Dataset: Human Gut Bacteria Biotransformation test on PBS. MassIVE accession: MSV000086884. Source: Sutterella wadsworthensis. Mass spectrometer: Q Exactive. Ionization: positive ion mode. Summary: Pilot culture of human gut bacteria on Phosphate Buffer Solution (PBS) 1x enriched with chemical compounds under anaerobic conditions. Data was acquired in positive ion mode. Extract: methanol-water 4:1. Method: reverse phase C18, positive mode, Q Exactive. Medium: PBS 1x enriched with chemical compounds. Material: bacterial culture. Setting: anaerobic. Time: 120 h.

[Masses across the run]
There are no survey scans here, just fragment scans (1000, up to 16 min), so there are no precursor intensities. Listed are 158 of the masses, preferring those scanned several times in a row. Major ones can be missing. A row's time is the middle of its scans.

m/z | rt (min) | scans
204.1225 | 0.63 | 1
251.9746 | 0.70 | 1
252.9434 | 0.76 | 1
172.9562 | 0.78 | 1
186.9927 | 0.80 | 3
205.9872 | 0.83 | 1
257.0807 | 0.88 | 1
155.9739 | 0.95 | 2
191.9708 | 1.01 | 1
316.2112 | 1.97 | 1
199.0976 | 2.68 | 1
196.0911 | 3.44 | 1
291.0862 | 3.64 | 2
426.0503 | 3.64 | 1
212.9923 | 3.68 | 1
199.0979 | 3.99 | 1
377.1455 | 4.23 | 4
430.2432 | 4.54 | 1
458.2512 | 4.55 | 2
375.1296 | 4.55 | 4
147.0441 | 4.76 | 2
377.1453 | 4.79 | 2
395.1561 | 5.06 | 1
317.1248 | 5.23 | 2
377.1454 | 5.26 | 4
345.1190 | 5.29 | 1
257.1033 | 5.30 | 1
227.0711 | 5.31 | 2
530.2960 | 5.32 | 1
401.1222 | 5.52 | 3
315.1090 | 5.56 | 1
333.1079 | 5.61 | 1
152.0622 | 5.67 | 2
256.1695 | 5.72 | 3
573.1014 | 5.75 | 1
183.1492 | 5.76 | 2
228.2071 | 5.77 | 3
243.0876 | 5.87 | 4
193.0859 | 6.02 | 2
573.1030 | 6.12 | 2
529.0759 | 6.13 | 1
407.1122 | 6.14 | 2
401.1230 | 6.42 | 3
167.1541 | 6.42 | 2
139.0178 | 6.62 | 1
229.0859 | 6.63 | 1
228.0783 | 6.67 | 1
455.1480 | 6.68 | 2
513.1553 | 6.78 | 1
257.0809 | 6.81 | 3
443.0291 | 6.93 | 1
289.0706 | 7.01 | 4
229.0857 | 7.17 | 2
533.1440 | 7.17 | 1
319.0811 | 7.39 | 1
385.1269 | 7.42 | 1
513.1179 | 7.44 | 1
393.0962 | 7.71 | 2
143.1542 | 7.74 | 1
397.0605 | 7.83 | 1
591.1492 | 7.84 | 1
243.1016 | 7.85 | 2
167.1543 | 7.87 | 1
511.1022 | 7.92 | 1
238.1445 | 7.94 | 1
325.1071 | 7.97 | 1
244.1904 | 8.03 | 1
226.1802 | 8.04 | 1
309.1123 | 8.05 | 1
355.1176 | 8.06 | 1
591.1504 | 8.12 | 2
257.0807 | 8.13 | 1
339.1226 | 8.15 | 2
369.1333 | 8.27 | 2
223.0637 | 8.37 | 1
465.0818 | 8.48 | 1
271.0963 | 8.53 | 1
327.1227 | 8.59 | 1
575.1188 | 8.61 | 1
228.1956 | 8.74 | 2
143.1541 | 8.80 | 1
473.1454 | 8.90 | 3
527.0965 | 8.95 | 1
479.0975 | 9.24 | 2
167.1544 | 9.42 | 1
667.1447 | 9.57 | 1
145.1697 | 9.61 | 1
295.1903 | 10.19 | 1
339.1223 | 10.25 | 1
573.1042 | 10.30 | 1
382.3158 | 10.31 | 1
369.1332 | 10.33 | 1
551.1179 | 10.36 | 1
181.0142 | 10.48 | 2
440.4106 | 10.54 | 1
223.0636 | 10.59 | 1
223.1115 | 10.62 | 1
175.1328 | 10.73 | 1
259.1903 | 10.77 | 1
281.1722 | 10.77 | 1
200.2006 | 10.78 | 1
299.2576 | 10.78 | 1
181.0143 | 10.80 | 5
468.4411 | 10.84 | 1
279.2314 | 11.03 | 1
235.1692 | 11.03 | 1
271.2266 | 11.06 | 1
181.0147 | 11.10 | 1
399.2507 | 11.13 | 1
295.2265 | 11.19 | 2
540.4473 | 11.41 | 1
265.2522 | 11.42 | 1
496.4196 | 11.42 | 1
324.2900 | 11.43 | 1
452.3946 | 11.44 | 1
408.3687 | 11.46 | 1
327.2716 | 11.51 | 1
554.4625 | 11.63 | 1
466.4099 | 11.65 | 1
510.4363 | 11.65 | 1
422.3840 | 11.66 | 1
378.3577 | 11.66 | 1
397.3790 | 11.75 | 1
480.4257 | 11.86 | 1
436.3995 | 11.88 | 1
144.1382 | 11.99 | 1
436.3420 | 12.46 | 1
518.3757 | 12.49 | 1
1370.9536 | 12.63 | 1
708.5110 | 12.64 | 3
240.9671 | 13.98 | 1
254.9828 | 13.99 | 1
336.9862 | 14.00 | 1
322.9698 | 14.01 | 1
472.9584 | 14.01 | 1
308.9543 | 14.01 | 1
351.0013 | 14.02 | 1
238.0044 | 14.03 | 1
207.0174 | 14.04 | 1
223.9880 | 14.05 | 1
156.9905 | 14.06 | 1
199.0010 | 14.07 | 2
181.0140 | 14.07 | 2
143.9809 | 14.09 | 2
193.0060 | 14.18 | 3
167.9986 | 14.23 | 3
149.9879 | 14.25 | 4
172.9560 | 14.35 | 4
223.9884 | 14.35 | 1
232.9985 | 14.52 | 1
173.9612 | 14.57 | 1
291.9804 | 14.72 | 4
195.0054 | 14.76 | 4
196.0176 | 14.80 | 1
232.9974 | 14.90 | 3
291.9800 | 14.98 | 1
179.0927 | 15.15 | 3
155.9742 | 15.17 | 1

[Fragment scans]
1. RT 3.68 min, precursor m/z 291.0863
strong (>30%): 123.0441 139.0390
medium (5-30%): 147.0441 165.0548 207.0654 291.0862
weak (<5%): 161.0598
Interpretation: Putatively epicatechin (C15H14O6, [M+H]+): c1(O)cc(O)cc2c1CC(O)C(c1ccc(O)c(O)c1)O2 The isomer 3`,4,4`,5,7-Pentahydroxyflavan (Oc1cc(O)c2c(c1)OC(c1ccc(O)c(O)c1)CC2O) fits about as well. Compound class: Flavonoids.
Peak formulas, by exact mass: 123.0441: C7H7O2+; 139.0390: C7H7O3+; 147.0441: C9H7O2+; 161.0598: C10H9O2+; 165.0548: C9H9O3+; 207.0654: C11H11O4+ loss of C4H4O2; 291.0862: precursor

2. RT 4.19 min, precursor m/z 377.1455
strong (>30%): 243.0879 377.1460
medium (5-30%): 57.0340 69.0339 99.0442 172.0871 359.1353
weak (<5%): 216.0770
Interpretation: [M+H]+, C17H20N4O6, Cc1cc2nc3c(=O)[nH]c(=O)nc-3n(CC(O)C(O)C(O)CO)c2cc1C, Riboflavin [level 2]. Compound class: Organoheterocyclic compounds > Pteridines and derivatives.
Peak formulas, by exact mass: 57.0340: C3H5O+; 69.0339: C4H5O+; 99.0442: C5H7O2+; 172.0871: C10H10N3+; 216.0770: C11H10N3O2+; 243.0879: C12H11N4O2+; 359.1353: C17H19N4O5+ loss of H2O; 377.1460: precursor

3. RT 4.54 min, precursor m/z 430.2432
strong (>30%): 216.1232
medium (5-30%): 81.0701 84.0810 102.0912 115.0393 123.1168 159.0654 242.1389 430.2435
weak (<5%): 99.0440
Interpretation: Likely COC(=O)CCC(=O)OCCN1C(C)(C)CC(OC(=O)CCC(=O)OC)CC1(C)C (C21H35NO8, [M+H]+). Estimated probability 0.77. Likely class: Carboxylic acids and derivatives.
Ranked candidates for C21H35NO8 [M+H]+: COC(=O)CCC(=O)OCCN1C(C)(C)CC(OC(=O)CCC(=O)OC)CC1(C)C: 0.77; other: 0.23
Peak formulas, by exact mass: 81.0701: C6H9+; 84.0810: C5H10N+ tetrahydropyridinium (piperidine type); 99.0440: C5H7O2+; 102.0912: C5H12NO+; 115.0393: C5H7O3+; 123.1168: C9H15+; 159.0654: C7H11O4+; 216.1232: C10H18NO4+; 242.1389: C12H20NO4+; 430.2435: precursor

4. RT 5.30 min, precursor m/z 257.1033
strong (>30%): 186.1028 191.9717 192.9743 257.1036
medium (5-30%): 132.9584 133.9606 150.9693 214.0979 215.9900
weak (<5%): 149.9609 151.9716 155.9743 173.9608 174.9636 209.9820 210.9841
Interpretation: Likely Lumiflavin, Cc1cc2nc3c(O)nc(=O)nc-3n(C)c2cc1C (C13H12N4O2, [M+H]+).

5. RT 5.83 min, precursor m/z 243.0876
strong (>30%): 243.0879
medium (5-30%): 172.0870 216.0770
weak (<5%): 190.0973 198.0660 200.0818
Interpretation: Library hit: lumichrome; C12H10N4O2; [M+H]+; Cc1cc2nc3nc(O)nc(O)c3nc2cc1C. Isomers are not excluded. Belongs to Pteridines and derivatives.
Peak formulas, by exact mass: 172.0870: C10H10N3+ loss of C2HNO2; 198.0660: C11H8N3O+ loss of CH3NO; 200.0818: C11H10N3O+ loss of HNCO; 216.0770: C11H10N3O2+ loss of HCN; 243.0879: precursor

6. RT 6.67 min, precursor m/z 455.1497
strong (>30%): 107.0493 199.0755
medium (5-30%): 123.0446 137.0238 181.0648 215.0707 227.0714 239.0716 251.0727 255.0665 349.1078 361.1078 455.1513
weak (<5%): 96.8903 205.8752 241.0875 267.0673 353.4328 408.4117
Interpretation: [M+H]+, C28H22O6, Oc1ccc(C=Cc2cc(O)cc3c2C(c2cc(O)cc(O)c2)C(c2ccc(O)cc2)O3)cc1, epsilon-viniferin [level 2]. (2-arylbenzofuran flavonoids).
Peak formulas, by exact mass: 107.0493: C7H7O+; 123.0446: C7H7O2+; 137.0238: C7H5O3+; 199.0755: C13H11O2+; 215.0707: C13H11O3+; 227.0714: C14H11O3+; 349.1078: C21H17O5+; 361.1078: C22H17O5+ loss of C6H6O; 455.1513: precursor

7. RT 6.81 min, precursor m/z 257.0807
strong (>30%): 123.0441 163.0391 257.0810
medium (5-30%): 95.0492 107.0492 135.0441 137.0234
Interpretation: Dihydrodaidzein, C15H12O4, [M+H]+, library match (level 2). SMILES O=C1c2ccc(O)cc2OCC1c1ccc(O)cc1. (Phenylpropanoids and polyketides / Isoflavonoids).
Peak formulas, by exact mass: 95.0492: C6H7O+; 107.0492: C7H7O+; 123.0441: C7H7O2+; 135.0441: C8H7O2+; 137.0234: C7H5O3+; 163.0391: C9H7O3+ loss of C6H6O; 257.0810: precursor

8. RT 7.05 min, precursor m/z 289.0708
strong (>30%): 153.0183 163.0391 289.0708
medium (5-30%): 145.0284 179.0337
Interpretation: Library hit: Eriodictyol; C15H12O6; [M+H]+; c12c(O)cc(O)cc1OC(c1ccc(O)c(O)c1)CC2=O. The spectrum does not separate it from O=C1c2cc(O)cc(O)c2OCC1c1ccc(O)c(O)c1. (Phenylpropanoids and polyketides / Flavonoids).
Peak formulas, by exact mass: 145.0284: C9H5O2+; 153.0183: C7H5O4+; 163.0391: C9H7O3+; 179.0337: C9H7O4+; 289.0708: precursor

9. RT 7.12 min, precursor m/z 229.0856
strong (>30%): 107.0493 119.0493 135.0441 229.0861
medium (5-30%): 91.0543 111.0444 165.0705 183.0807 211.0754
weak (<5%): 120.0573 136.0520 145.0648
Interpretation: Likely O=C1C=C(C=Cc2ccc(O)cc2)C=C(O)C1 (C14H12O3, [M+H]+). Estimated probability 0.75. Likely class: Stilbenes.
Ranked candidates for C14H12O3 [M+H]+: O=C1C=C(C=Cc2ccc(O)cc2)C=C(O)C1: 0.75; other: 0.25
Peak formulas, by exact mass: 91.0543: C7H7+ benzyl/tropylium; 107.0493: C7H7O+; 111.0444: C6H7O2+; 119.0493: C8H7O+; 135.0441: C8H7O2+ loss of C6H6O; 145.0648: C10H9O+ loss of C4H4O2; 165.0705: C13H9+ loss of CH2O2 + H2O; 183.0807: C13H11O+ loss of CH2O2; 211.0754: C14H11O2+ loss of H2O; 229.0861: precursor

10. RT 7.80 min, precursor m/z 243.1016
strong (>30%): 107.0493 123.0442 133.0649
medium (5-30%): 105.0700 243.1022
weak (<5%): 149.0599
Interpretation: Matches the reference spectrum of Equol. Formula C15H14O3, ion [M+H]+, structure Oc1ccc(C2COc3cc(O)ccc3C2)cc1. Compound class: Phenylpropanoids and polyketides / Isoflavonoids.
Peak formulas, by exact mass: 105.0700: C8H9+; 107.0493: C7H7O+ hydroxybenzyl; 123.0442: C7H7O2+; 133.0649: C9H9O+; 149.0599: C9H9O2+ loss of C6H6O; 243.1022: precursor

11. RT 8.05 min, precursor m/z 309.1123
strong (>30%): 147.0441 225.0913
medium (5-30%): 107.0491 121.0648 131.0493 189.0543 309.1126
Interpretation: [M+H]+ of Bisdemethoxycurcumin (C19H16O4); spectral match. O=C(C=Cc1ccc(O)cc1)CC(=O)C=Cc1ccc(O)cc1 The isomer 5-hydroxy-1,7-bis(4-hydroxyphenyl)hepta-1,4,6-trien-3-one (O=C(C=Cc1ccc(O)cc1)C=C(O)C=Cc1ccc(O)cc1) fits about as well. Class: Phenylpropanoids and polyketides > Diarylheptanoids.
Peak formulas, by exact mass: 107.0491: C7H7O+; 121.0648: C8H9O+; 131.0493: C9H7O+; 147.0441: C9H7O2+; 189.0543: C11H9O3+; 225.0913: C15H13O2+ loss of C4H4O2; 309.1126: precursor

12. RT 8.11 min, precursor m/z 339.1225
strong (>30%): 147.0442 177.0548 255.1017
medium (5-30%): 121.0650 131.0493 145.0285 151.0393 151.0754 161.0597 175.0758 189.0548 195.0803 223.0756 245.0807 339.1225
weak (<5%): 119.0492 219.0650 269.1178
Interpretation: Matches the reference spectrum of Demethoxycurcumin. Formula C20H18O5, ion [M+H]+, structure COc1cc(C=CC(=O)CC(=O)C=Cc2ccc(O)cc2)ccc1O. A positional isomer or stereoisomer could give the same spectrum. Belongs to Phenylpropanoids and polyketides / Diarylheptanoids.
Peak formulas, by exact mass: 119.0492: C8H7O+; 121.0650: C8H9O+; 131.0493: C9H7O+; 145.0285: C9H5O2+; 147.0442: C9H7O2+ coumaroyl acylium; 151.0393: C8H7O3+; 151.0754: C9H11O2+; 161.0597: C10H9O2+; 175.0758: C11H11O2+; 177.0548: C10H9O3+ feruloyl acylium; 189.0548: C11H9O3+; 195.0803: C14H11O+; 219.0650: C12H11O4+; 223.0756: C15H11O2+; 255.1017: C16H15O3+ loss of C4H4O2; 269.1178: C17H17O3+ loss of C3H2O2; 339.1225: precursor

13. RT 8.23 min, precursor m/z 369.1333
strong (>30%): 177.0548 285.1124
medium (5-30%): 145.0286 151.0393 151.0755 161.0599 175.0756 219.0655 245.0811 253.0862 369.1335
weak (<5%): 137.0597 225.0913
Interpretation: [M+H]+ of curcumin (C21H20O6); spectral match. COc1cc(C=CC(=O)CC(=O)C=Cc2ccc(O)c(OC)c2)ccc1O Ambiguous: COc1ccc(C=CC(=O)CC(=O)C=Cc2cccc(O)c2OC)cc1O fits too. Compound class: Diarylheptanoids.
Peak formulas, by exact mass: 137.0597: C8H9O2+; 145.0286: C9H5O2+; 151.0393: C8H7O3+; 151.0755: C9H11O2+; 161.0599: C10H9O2+; 175.0756: C11H11O2+; 177.0548: C10H9O3+; 219.0655: C12H11O4+; 225.0913: C15H13O2+; 245.0811: C14H13O4+; 253.0862: C16H13O3+; 285.1124: C17H17O4+ loss of C4H4O2; 369.1335: precursor

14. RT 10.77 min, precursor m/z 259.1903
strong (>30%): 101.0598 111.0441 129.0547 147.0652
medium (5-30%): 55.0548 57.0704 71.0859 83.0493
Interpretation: [M+H]+ of C14H26O4; probably Mono(2-ethylhexyl) adipate, CCCCC(CC)COC(=O)CCCCC(=O)O or a near isomer. Estimated probability 0.83. Likely class: Fatty Acyls.
Ranked candidates for C14H26O4 [M+H]+: Mono(2-ethylhexyl) adipate, CCCCC(CC)COC(=O)CCCCC(=O)O: 0.40; Diisobutyl adipate, CC(C)COC(=O)CCCCC(=O)OCC(C)C: 0.04; other: 0.56
Peak formulas, by exact mass: 55.0548: C4H7+; 57.0704: C4H9+; 71.0859: C5H11+; 83.0493: C5H7O+; 101.0598: C5H9O2+; 111.0441: C6H7O2+; 129.0547: C6H9O3+; 147.0652: C6H11O4+

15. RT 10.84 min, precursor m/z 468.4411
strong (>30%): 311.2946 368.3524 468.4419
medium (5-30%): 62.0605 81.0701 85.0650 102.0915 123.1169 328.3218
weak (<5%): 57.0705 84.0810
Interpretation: [M+H]+ of C29H57NO3; probably CCCCCCCCCCCCCCCCCC(=O)OCCN1C(C)(C)CC(O)CC1(C)C or a near isomer. Estimated probability 0.72. Likely class: Fatty Acyls.
Peak formulas, by exact mass: 57.0705: C4H9+; 62.0605: C2H8NO+; 81.0701: C6H9+; 84.0810: C5H10N+; 85.0650: C5H9O+; 102.0915: C5H12NO+; 123.1169: C9H15+; 311.2946: C20H39O2+; 328.3218: C20H42NO2+; 368.3524: C23H46NO2+; 468.4419: precursor

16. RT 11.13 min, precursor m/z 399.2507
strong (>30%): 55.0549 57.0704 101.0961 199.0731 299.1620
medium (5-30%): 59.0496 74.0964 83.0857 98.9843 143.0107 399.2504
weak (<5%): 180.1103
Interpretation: C18H39O7P, seen as [M+H]+; assigned to Tri(butoxyethyl)phosphate, CCCCOCCOP(=O)(OCCOCCCC)OCCOCCCC. Estimated probability 0.97. Likely class: Organic phosphoric acids and derivatives.
Ranked candidates for C18H39O7P [M+H]+: Tri(butoxyethyl)phosphate, CCCCOCCOP(=O)(OCCOCCCC)OCCOCCCC: 0.97; other: 0.03
Peak formulas, by exact mass: 55.0549: C4H7+; 57.0704: C4H9+; 59.0496: C3H7O+; 83.0857: C6H11+; 98.9843: H4O4P+; 101.0961: C6H13O+; 143.0107: C2H8O5P+; 199.0731: C6H16O5P+; 299.1620: C12H28O6P+; 399.2504: precursor

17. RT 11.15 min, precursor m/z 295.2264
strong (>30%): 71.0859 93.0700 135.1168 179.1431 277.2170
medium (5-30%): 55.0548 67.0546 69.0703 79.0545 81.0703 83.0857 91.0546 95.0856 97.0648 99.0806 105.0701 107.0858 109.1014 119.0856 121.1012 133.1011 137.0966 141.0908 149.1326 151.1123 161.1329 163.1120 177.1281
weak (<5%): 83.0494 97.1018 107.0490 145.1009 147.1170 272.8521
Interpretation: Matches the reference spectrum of FA 18:3;O: C18H30O3, ion [M+H]+. Class: fatty acid.
Peak formulas, by exact mass: 55.0548: C4H7+; 67.0546: C5H7+; 69.0703: C5H9+; 71.0859: C5H11+; 79.0545: C6H7+; 81.0703: C6H9+; 83.0494: C5H7O+; 83.0857: C6H11+; 91.0546: C7H7+; 93.0700: C7H9+; 95.0856: C7H11+; 97.0648: C6H9O+; 97.1018: C7H13+; 99.0806: C6H11O+; 105.0701: C8H9+; 107.0490: C7H7O+; 107.0858: C8H11+; 109.1014: C8H13+; 119.0856: C9H11+; 121.1012: C9H13+; 133.1011: C10H13+; 135.1168: C10H15+; 137.0966: C9H13O+; 141.0908: C8H13O2+; 145.1009: C11H13+; 147.1170: C11H15+; 149.1326: C11H17+; 151.1123: C10H15O+; 161.1329: C12H17+; 163.1120: C11H15O+; 177.1281: C12H17O+; 179.1431: C12H19O+; 277.2170: C18H29O2+ loss of H2O

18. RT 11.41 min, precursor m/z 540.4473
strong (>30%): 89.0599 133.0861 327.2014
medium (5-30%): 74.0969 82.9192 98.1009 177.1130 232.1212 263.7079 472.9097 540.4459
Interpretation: Tentatively CCCCCCCCCCCCCCOCCOCCOCCOCCOCCOCCOCCO or a related isomer (C28H58O8, [M+NH4]+). Estimated probability 0.60. Likely class: Organooxygen compounds.
Peak formulas, by exact mass: 327.2014: C14H31O8+; 540.4459: precursor

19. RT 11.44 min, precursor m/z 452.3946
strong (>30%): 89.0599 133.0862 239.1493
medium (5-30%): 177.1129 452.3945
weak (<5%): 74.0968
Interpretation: [M+NH4]+ of C24H50O6; probably CCCCCCCCCCCCCCOCCOCCOCCOCCOCCO or a near isomer. Estimated probability 0.74. Likely class: Organooxygen compounds.
Peak formulas, by exact mass: 239.1493: C10H23O6+; 452.3945: precursor

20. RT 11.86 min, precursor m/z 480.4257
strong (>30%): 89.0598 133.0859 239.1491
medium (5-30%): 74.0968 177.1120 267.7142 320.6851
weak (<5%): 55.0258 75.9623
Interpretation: Tentatively 2-[2-[2-[2-(2-hexadecoxyethoxy)ethoxy]ethoxy]ethoxy]ethanol, CCCCCCCCCCCCCCCCOCCOCCOCCOCCOCCO or a related isomer (C26H54O6, [M+NH4]+). Estimated probability 0.55. Likely class: Organooxygen compounds.
Peak formulas, by exact mass: 239.1491: C10H23O6+

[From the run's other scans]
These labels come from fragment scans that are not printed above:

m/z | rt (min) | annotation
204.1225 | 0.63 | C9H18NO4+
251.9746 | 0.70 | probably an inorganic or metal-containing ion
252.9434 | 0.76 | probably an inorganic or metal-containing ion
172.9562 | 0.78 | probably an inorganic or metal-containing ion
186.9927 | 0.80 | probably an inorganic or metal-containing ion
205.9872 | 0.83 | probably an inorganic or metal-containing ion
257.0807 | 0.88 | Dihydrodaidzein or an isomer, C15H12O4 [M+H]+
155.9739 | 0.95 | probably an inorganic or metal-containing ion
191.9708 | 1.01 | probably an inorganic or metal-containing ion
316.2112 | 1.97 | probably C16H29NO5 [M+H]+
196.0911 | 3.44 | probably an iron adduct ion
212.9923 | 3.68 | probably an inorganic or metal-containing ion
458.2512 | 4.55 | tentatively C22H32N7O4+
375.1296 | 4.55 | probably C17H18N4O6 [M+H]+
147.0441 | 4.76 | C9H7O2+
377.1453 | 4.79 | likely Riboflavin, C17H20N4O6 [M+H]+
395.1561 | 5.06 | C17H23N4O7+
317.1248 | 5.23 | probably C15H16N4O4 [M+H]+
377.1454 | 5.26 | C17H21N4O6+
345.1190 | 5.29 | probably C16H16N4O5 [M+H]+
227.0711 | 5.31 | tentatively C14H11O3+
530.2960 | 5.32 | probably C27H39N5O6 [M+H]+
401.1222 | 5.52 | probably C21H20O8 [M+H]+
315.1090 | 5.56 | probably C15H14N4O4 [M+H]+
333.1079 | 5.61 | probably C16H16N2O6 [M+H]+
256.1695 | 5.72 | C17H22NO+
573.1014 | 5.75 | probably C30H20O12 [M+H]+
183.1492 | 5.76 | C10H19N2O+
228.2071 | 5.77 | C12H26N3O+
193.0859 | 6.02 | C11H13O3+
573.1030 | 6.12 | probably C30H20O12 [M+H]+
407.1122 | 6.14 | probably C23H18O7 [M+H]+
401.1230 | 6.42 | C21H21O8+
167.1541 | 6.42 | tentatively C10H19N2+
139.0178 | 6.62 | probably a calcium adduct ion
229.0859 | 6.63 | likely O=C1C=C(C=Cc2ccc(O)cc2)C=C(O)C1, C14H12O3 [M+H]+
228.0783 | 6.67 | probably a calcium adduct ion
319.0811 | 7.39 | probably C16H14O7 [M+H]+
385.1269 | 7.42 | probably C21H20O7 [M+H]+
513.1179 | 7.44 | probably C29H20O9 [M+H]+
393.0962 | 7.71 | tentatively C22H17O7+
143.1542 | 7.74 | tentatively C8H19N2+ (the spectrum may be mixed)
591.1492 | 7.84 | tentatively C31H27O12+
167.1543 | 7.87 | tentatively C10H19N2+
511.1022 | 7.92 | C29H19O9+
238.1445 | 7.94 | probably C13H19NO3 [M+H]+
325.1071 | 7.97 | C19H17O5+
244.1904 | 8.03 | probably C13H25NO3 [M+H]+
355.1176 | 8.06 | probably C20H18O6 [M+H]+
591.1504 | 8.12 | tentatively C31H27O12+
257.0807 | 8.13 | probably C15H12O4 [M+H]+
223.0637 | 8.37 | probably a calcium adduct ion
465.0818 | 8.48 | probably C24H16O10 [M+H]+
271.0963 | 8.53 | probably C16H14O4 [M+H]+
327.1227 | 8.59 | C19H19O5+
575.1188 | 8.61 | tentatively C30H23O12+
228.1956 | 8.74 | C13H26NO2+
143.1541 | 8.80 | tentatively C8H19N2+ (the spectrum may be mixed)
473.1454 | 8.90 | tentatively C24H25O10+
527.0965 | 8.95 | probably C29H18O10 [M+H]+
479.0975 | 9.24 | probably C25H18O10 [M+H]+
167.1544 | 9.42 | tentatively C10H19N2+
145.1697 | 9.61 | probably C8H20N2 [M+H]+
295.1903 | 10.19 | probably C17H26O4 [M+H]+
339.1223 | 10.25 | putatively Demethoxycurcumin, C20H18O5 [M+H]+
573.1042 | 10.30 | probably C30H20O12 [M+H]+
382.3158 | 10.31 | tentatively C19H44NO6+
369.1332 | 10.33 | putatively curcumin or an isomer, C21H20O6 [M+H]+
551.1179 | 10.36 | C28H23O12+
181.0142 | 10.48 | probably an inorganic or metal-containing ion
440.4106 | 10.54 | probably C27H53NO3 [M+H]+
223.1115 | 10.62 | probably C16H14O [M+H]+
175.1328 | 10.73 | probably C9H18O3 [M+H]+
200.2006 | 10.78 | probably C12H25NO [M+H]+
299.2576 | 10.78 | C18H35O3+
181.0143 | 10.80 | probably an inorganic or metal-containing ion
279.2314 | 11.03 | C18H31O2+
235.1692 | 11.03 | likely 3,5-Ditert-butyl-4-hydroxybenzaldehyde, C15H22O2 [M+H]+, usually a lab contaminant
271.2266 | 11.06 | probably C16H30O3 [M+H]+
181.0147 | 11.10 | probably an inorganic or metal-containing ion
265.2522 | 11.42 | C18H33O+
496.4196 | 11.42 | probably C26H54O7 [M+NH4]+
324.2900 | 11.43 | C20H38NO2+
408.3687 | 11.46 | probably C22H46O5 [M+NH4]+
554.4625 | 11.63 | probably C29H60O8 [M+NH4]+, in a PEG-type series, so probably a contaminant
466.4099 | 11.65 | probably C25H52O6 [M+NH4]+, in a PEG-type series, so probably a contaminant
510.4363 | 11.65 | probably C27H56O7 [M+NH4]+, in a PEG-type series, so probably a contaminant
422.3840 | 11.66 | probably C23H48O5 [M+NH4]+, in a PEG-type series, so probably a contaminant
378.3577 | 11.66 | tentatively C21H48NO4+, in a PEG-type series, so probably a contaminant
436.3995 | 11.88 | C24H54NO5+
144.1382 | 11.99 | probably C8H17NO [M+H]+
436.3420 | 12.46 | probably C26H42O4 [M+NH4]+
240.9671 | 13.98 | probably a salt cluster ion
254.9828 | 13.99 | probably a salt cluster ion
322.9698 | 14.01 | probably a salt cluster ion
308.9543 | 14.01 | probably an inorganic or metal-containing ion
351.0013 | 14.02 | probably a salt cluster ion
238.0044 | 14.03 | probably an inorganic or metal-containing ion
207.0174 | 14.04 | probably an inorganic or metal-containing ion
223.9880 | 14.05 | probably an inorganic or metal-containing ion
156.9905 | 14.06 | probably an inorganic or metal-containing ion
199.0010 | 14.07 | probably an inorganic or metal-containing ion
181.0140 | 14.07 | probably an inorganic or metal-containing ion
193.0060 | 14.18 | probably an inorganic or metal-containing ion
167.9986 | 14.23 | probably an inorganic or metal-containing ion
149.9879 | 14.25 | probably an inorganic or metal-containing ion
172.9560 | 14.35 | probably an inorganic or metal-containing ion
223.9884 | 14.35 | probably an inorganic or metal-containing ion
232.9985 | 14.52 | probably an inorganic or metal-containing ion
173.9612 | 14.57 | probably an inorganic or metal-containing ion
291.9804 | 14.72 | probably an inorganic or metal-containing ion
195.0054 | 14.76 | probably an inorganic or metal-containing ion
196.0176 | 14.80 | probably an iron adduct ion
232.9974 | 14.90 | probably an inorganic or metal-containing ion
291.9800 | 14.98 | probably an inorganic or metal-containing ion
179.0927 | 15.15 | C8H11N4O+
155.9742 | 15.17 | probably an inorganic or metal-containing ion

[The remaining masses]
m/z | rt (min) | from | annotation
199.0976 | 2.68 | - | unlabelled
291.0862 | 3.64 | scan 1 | putatively epicatechin or an isomer, C15H14O6 [M+H]+
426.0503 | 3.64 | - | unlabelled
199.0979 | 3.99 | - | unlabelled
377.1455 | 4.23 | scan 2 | putatively Riboflavin, C17H20N4O6 [M+H]+
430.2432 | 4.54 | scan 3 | likely COC(=O)CCC(=O)OCCN1C(C)(C)CC(OC(=O)CCC(=O)OC)CC1(C)C, C21H35NO8 [M+H]+, usually a lab contaminant
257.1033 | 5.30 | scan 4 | likely Lumiflavin, C13H12N4O2 [M+H]+
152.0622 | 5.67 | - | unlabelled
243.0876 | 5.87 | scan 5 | putatively lumichrome, C12H10N4O2 [M+H]+
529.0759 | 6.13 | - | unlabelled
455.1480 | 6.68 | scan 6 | putatively epsilon-viniferin, C28H22O6 [M+H]+
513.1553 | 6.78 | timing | probably [2M+H]+ of the molecule that gives 257.0809 (putatively Dihydrodaidzein)
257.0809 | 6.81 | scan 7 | putatively Dihydrodaidzein, C15H12O4 [M+H]+
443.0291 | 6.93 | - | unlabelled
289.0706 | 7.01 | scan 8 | putatively Eriodictyol or an isomer, C15H12O6 [M+H]+
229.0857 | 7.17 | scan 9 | likely O=C1C=C(C=Cc2ccc(O)cc2)C=C(O)C1, C14H12O3 [M+H]+
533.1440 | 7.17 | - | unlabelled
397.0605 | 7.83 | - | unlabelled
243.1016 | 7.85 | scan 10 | putatively Equol, C15H14O3 [M+H]+
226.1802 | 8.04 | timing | probably [M+H-H2O]+ of the molecule that gives 244.1904 (C13H25NO3)
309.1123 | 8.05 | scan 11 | putatively Bisdemethoxycurcumin or an isomer, C19H16O4 [M+H]+
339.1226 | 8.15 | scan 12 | putatively Demethoxycurcumin, C20H18O5 [M+H]+
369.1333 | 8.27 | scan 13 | putatively curcumin or an isomer, C21H20O6 [M+H]+
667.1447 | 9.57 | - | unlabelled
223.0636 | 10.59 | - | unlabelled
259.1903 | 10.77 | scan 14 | likely Mono(2-ethylhexyl) adipate or an isomer, C14H26O4 [M+H]+, usually a lab contaminant
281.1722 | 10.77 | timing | probably [M+Na]+ of the molecule that gives 259.1903 (likely Mono(2-ethylhexyl) adipate or an isomer), usually a lab contaminant
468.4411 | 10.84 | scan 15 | likely CCCCCCCCCCCCCCCCCC(=O)OCCN1C(C)(C)CC(O)CC1(C)C or an isomer, C29H57NO3 [M+H]+, usually a lab contaminant
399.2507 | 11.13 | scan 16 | Tri(butoxyethyl)phosphate, C18H39O7P [M+H]+, usually a lab contaminant
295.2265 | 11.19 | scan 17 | putatively FA 18:3;O, C18H30O3 [M+H]+
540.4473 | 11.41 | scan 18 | tentatively CCCCCCCCCCCCCCOCCOCCOCCOCCOCCOCCOCCO or an isomer, C28H58O8 [M+NH4]+, usually a lab contaminant
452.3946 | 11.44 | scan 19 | likely CCCCCCCCCCCCCCOCCOCCOCCOCCOCCO or an isomer, C24H50O6 [M+NH4]+, usually a lab contaminant
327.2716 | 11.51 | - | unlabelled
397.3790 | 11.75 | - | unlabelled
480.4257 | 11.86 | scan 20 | tentatively 2-[2-[2-[2-(2-hexadecoxyethoxy)ethoxy]ethoxy]ethoxy]ethanol or an isomer, C26H54O6 [M+NH4]+, usually a lab contaminant
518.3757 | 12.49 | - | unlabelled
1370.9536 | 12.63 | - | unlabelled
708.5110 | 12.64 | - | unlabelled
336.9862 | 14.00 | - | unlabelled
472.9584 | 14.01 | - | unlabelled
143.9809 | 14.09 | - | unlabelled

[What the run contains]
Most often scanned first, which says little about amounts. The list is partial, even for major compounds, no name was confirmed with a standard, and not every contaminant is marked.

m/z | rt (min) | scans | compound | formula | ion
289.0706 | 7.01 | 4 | putatively Eriodictyol or an isomer | C15H12O6 | [M+H]+
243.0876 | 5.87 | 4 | putatively lumichrome | C12H10N4O2 | [M+H]+
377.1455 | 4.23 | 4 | putatively Riboflavin | C17H20N4O6 | [M+H]+
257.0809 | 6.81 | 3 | putatively Dihydrodaidzein | C15H12O4 | [M+H]+
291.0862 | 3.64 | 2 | putatively epicatechin or an isomer | C15H14O6 | [M+H]+
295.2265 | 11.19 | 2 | putatively FA 18:3;O | C18H30O3 | [M+H]+
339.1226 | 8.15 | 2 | putatively Demethoxycurcumin | C20H18O5 | [M+H]+
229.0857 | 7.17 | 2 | likely O=C1C=C(C=Cc2ccc(O)cc2)C=C(O)C1 | C14H12O3 | [M+H]+
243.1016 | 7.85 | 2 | putatively Equol | C15H14O3 | [M+H]+
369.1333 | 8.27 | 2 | putatively curcumin or an isomer | C21H20O6 | [M+H]+
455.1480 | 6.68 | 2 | putatively epsilon-viniferin | C28H22O6 | [M+H]+
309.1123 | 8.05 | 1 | putatively Bisdemethoxycurcumin or an isomer | C19H16O4 | [M+H]+
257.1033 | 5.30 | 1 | likely Lumiflavin | C13H12N4O2 | [M+H]+
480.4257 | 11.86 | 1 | tentatively 2-[2-[2-[2-(2-hexadecoxyethoxy)ethoxy]ethoxy]ethoxy]ethanol or an isomer, usually a lab contaminant | C26H54O6 | [M+NH4]+
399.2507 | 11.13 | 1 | Tri(butoxyethyl)phosphate, usually a lab contaminant | C18H39O7P | [M+H]+
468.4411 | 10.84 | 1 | likely CCCCCCCCCCCCCCCCCC(=O)OCCN1C(C)(C)CC(O)CC1(C)C or an isomer, usually a lab contaminant | C29H57NO3 | [M+H]+
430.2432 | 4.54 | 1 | likely COC(=O)CCC(=O)OCCN1C(C)(C)CC(OC(=O)CCC(=O)OC)CC1(C)C, usually a lab contaminant | C21H35NO8 | [M+H]+
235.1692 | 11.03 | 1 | likely 3,5-Ditert-butyl-4-hydroxybenzaldehyde, usually a lab contaminant | C15H22O2 | [M+H]+
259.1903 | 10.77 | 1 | likely Mono(2-ethylhexyl) adipate or an isomer, usually a lab contaminant | C14H26O4 | [M+H]+
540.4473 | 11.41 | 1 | tentatively CCCCCCCCCCCCCCOCCOCCOCCOCCOCCOCCOCCO or an isomer, usually a lab contaminant | C28H58O8 | [M+NH4]+
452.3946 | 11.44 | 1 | likely CCCCCCCCCCCCCCOCCOCCOCCOCCOCCO or an isomer, usually a lab contaminant | C24H50O6 | [M+NH4]+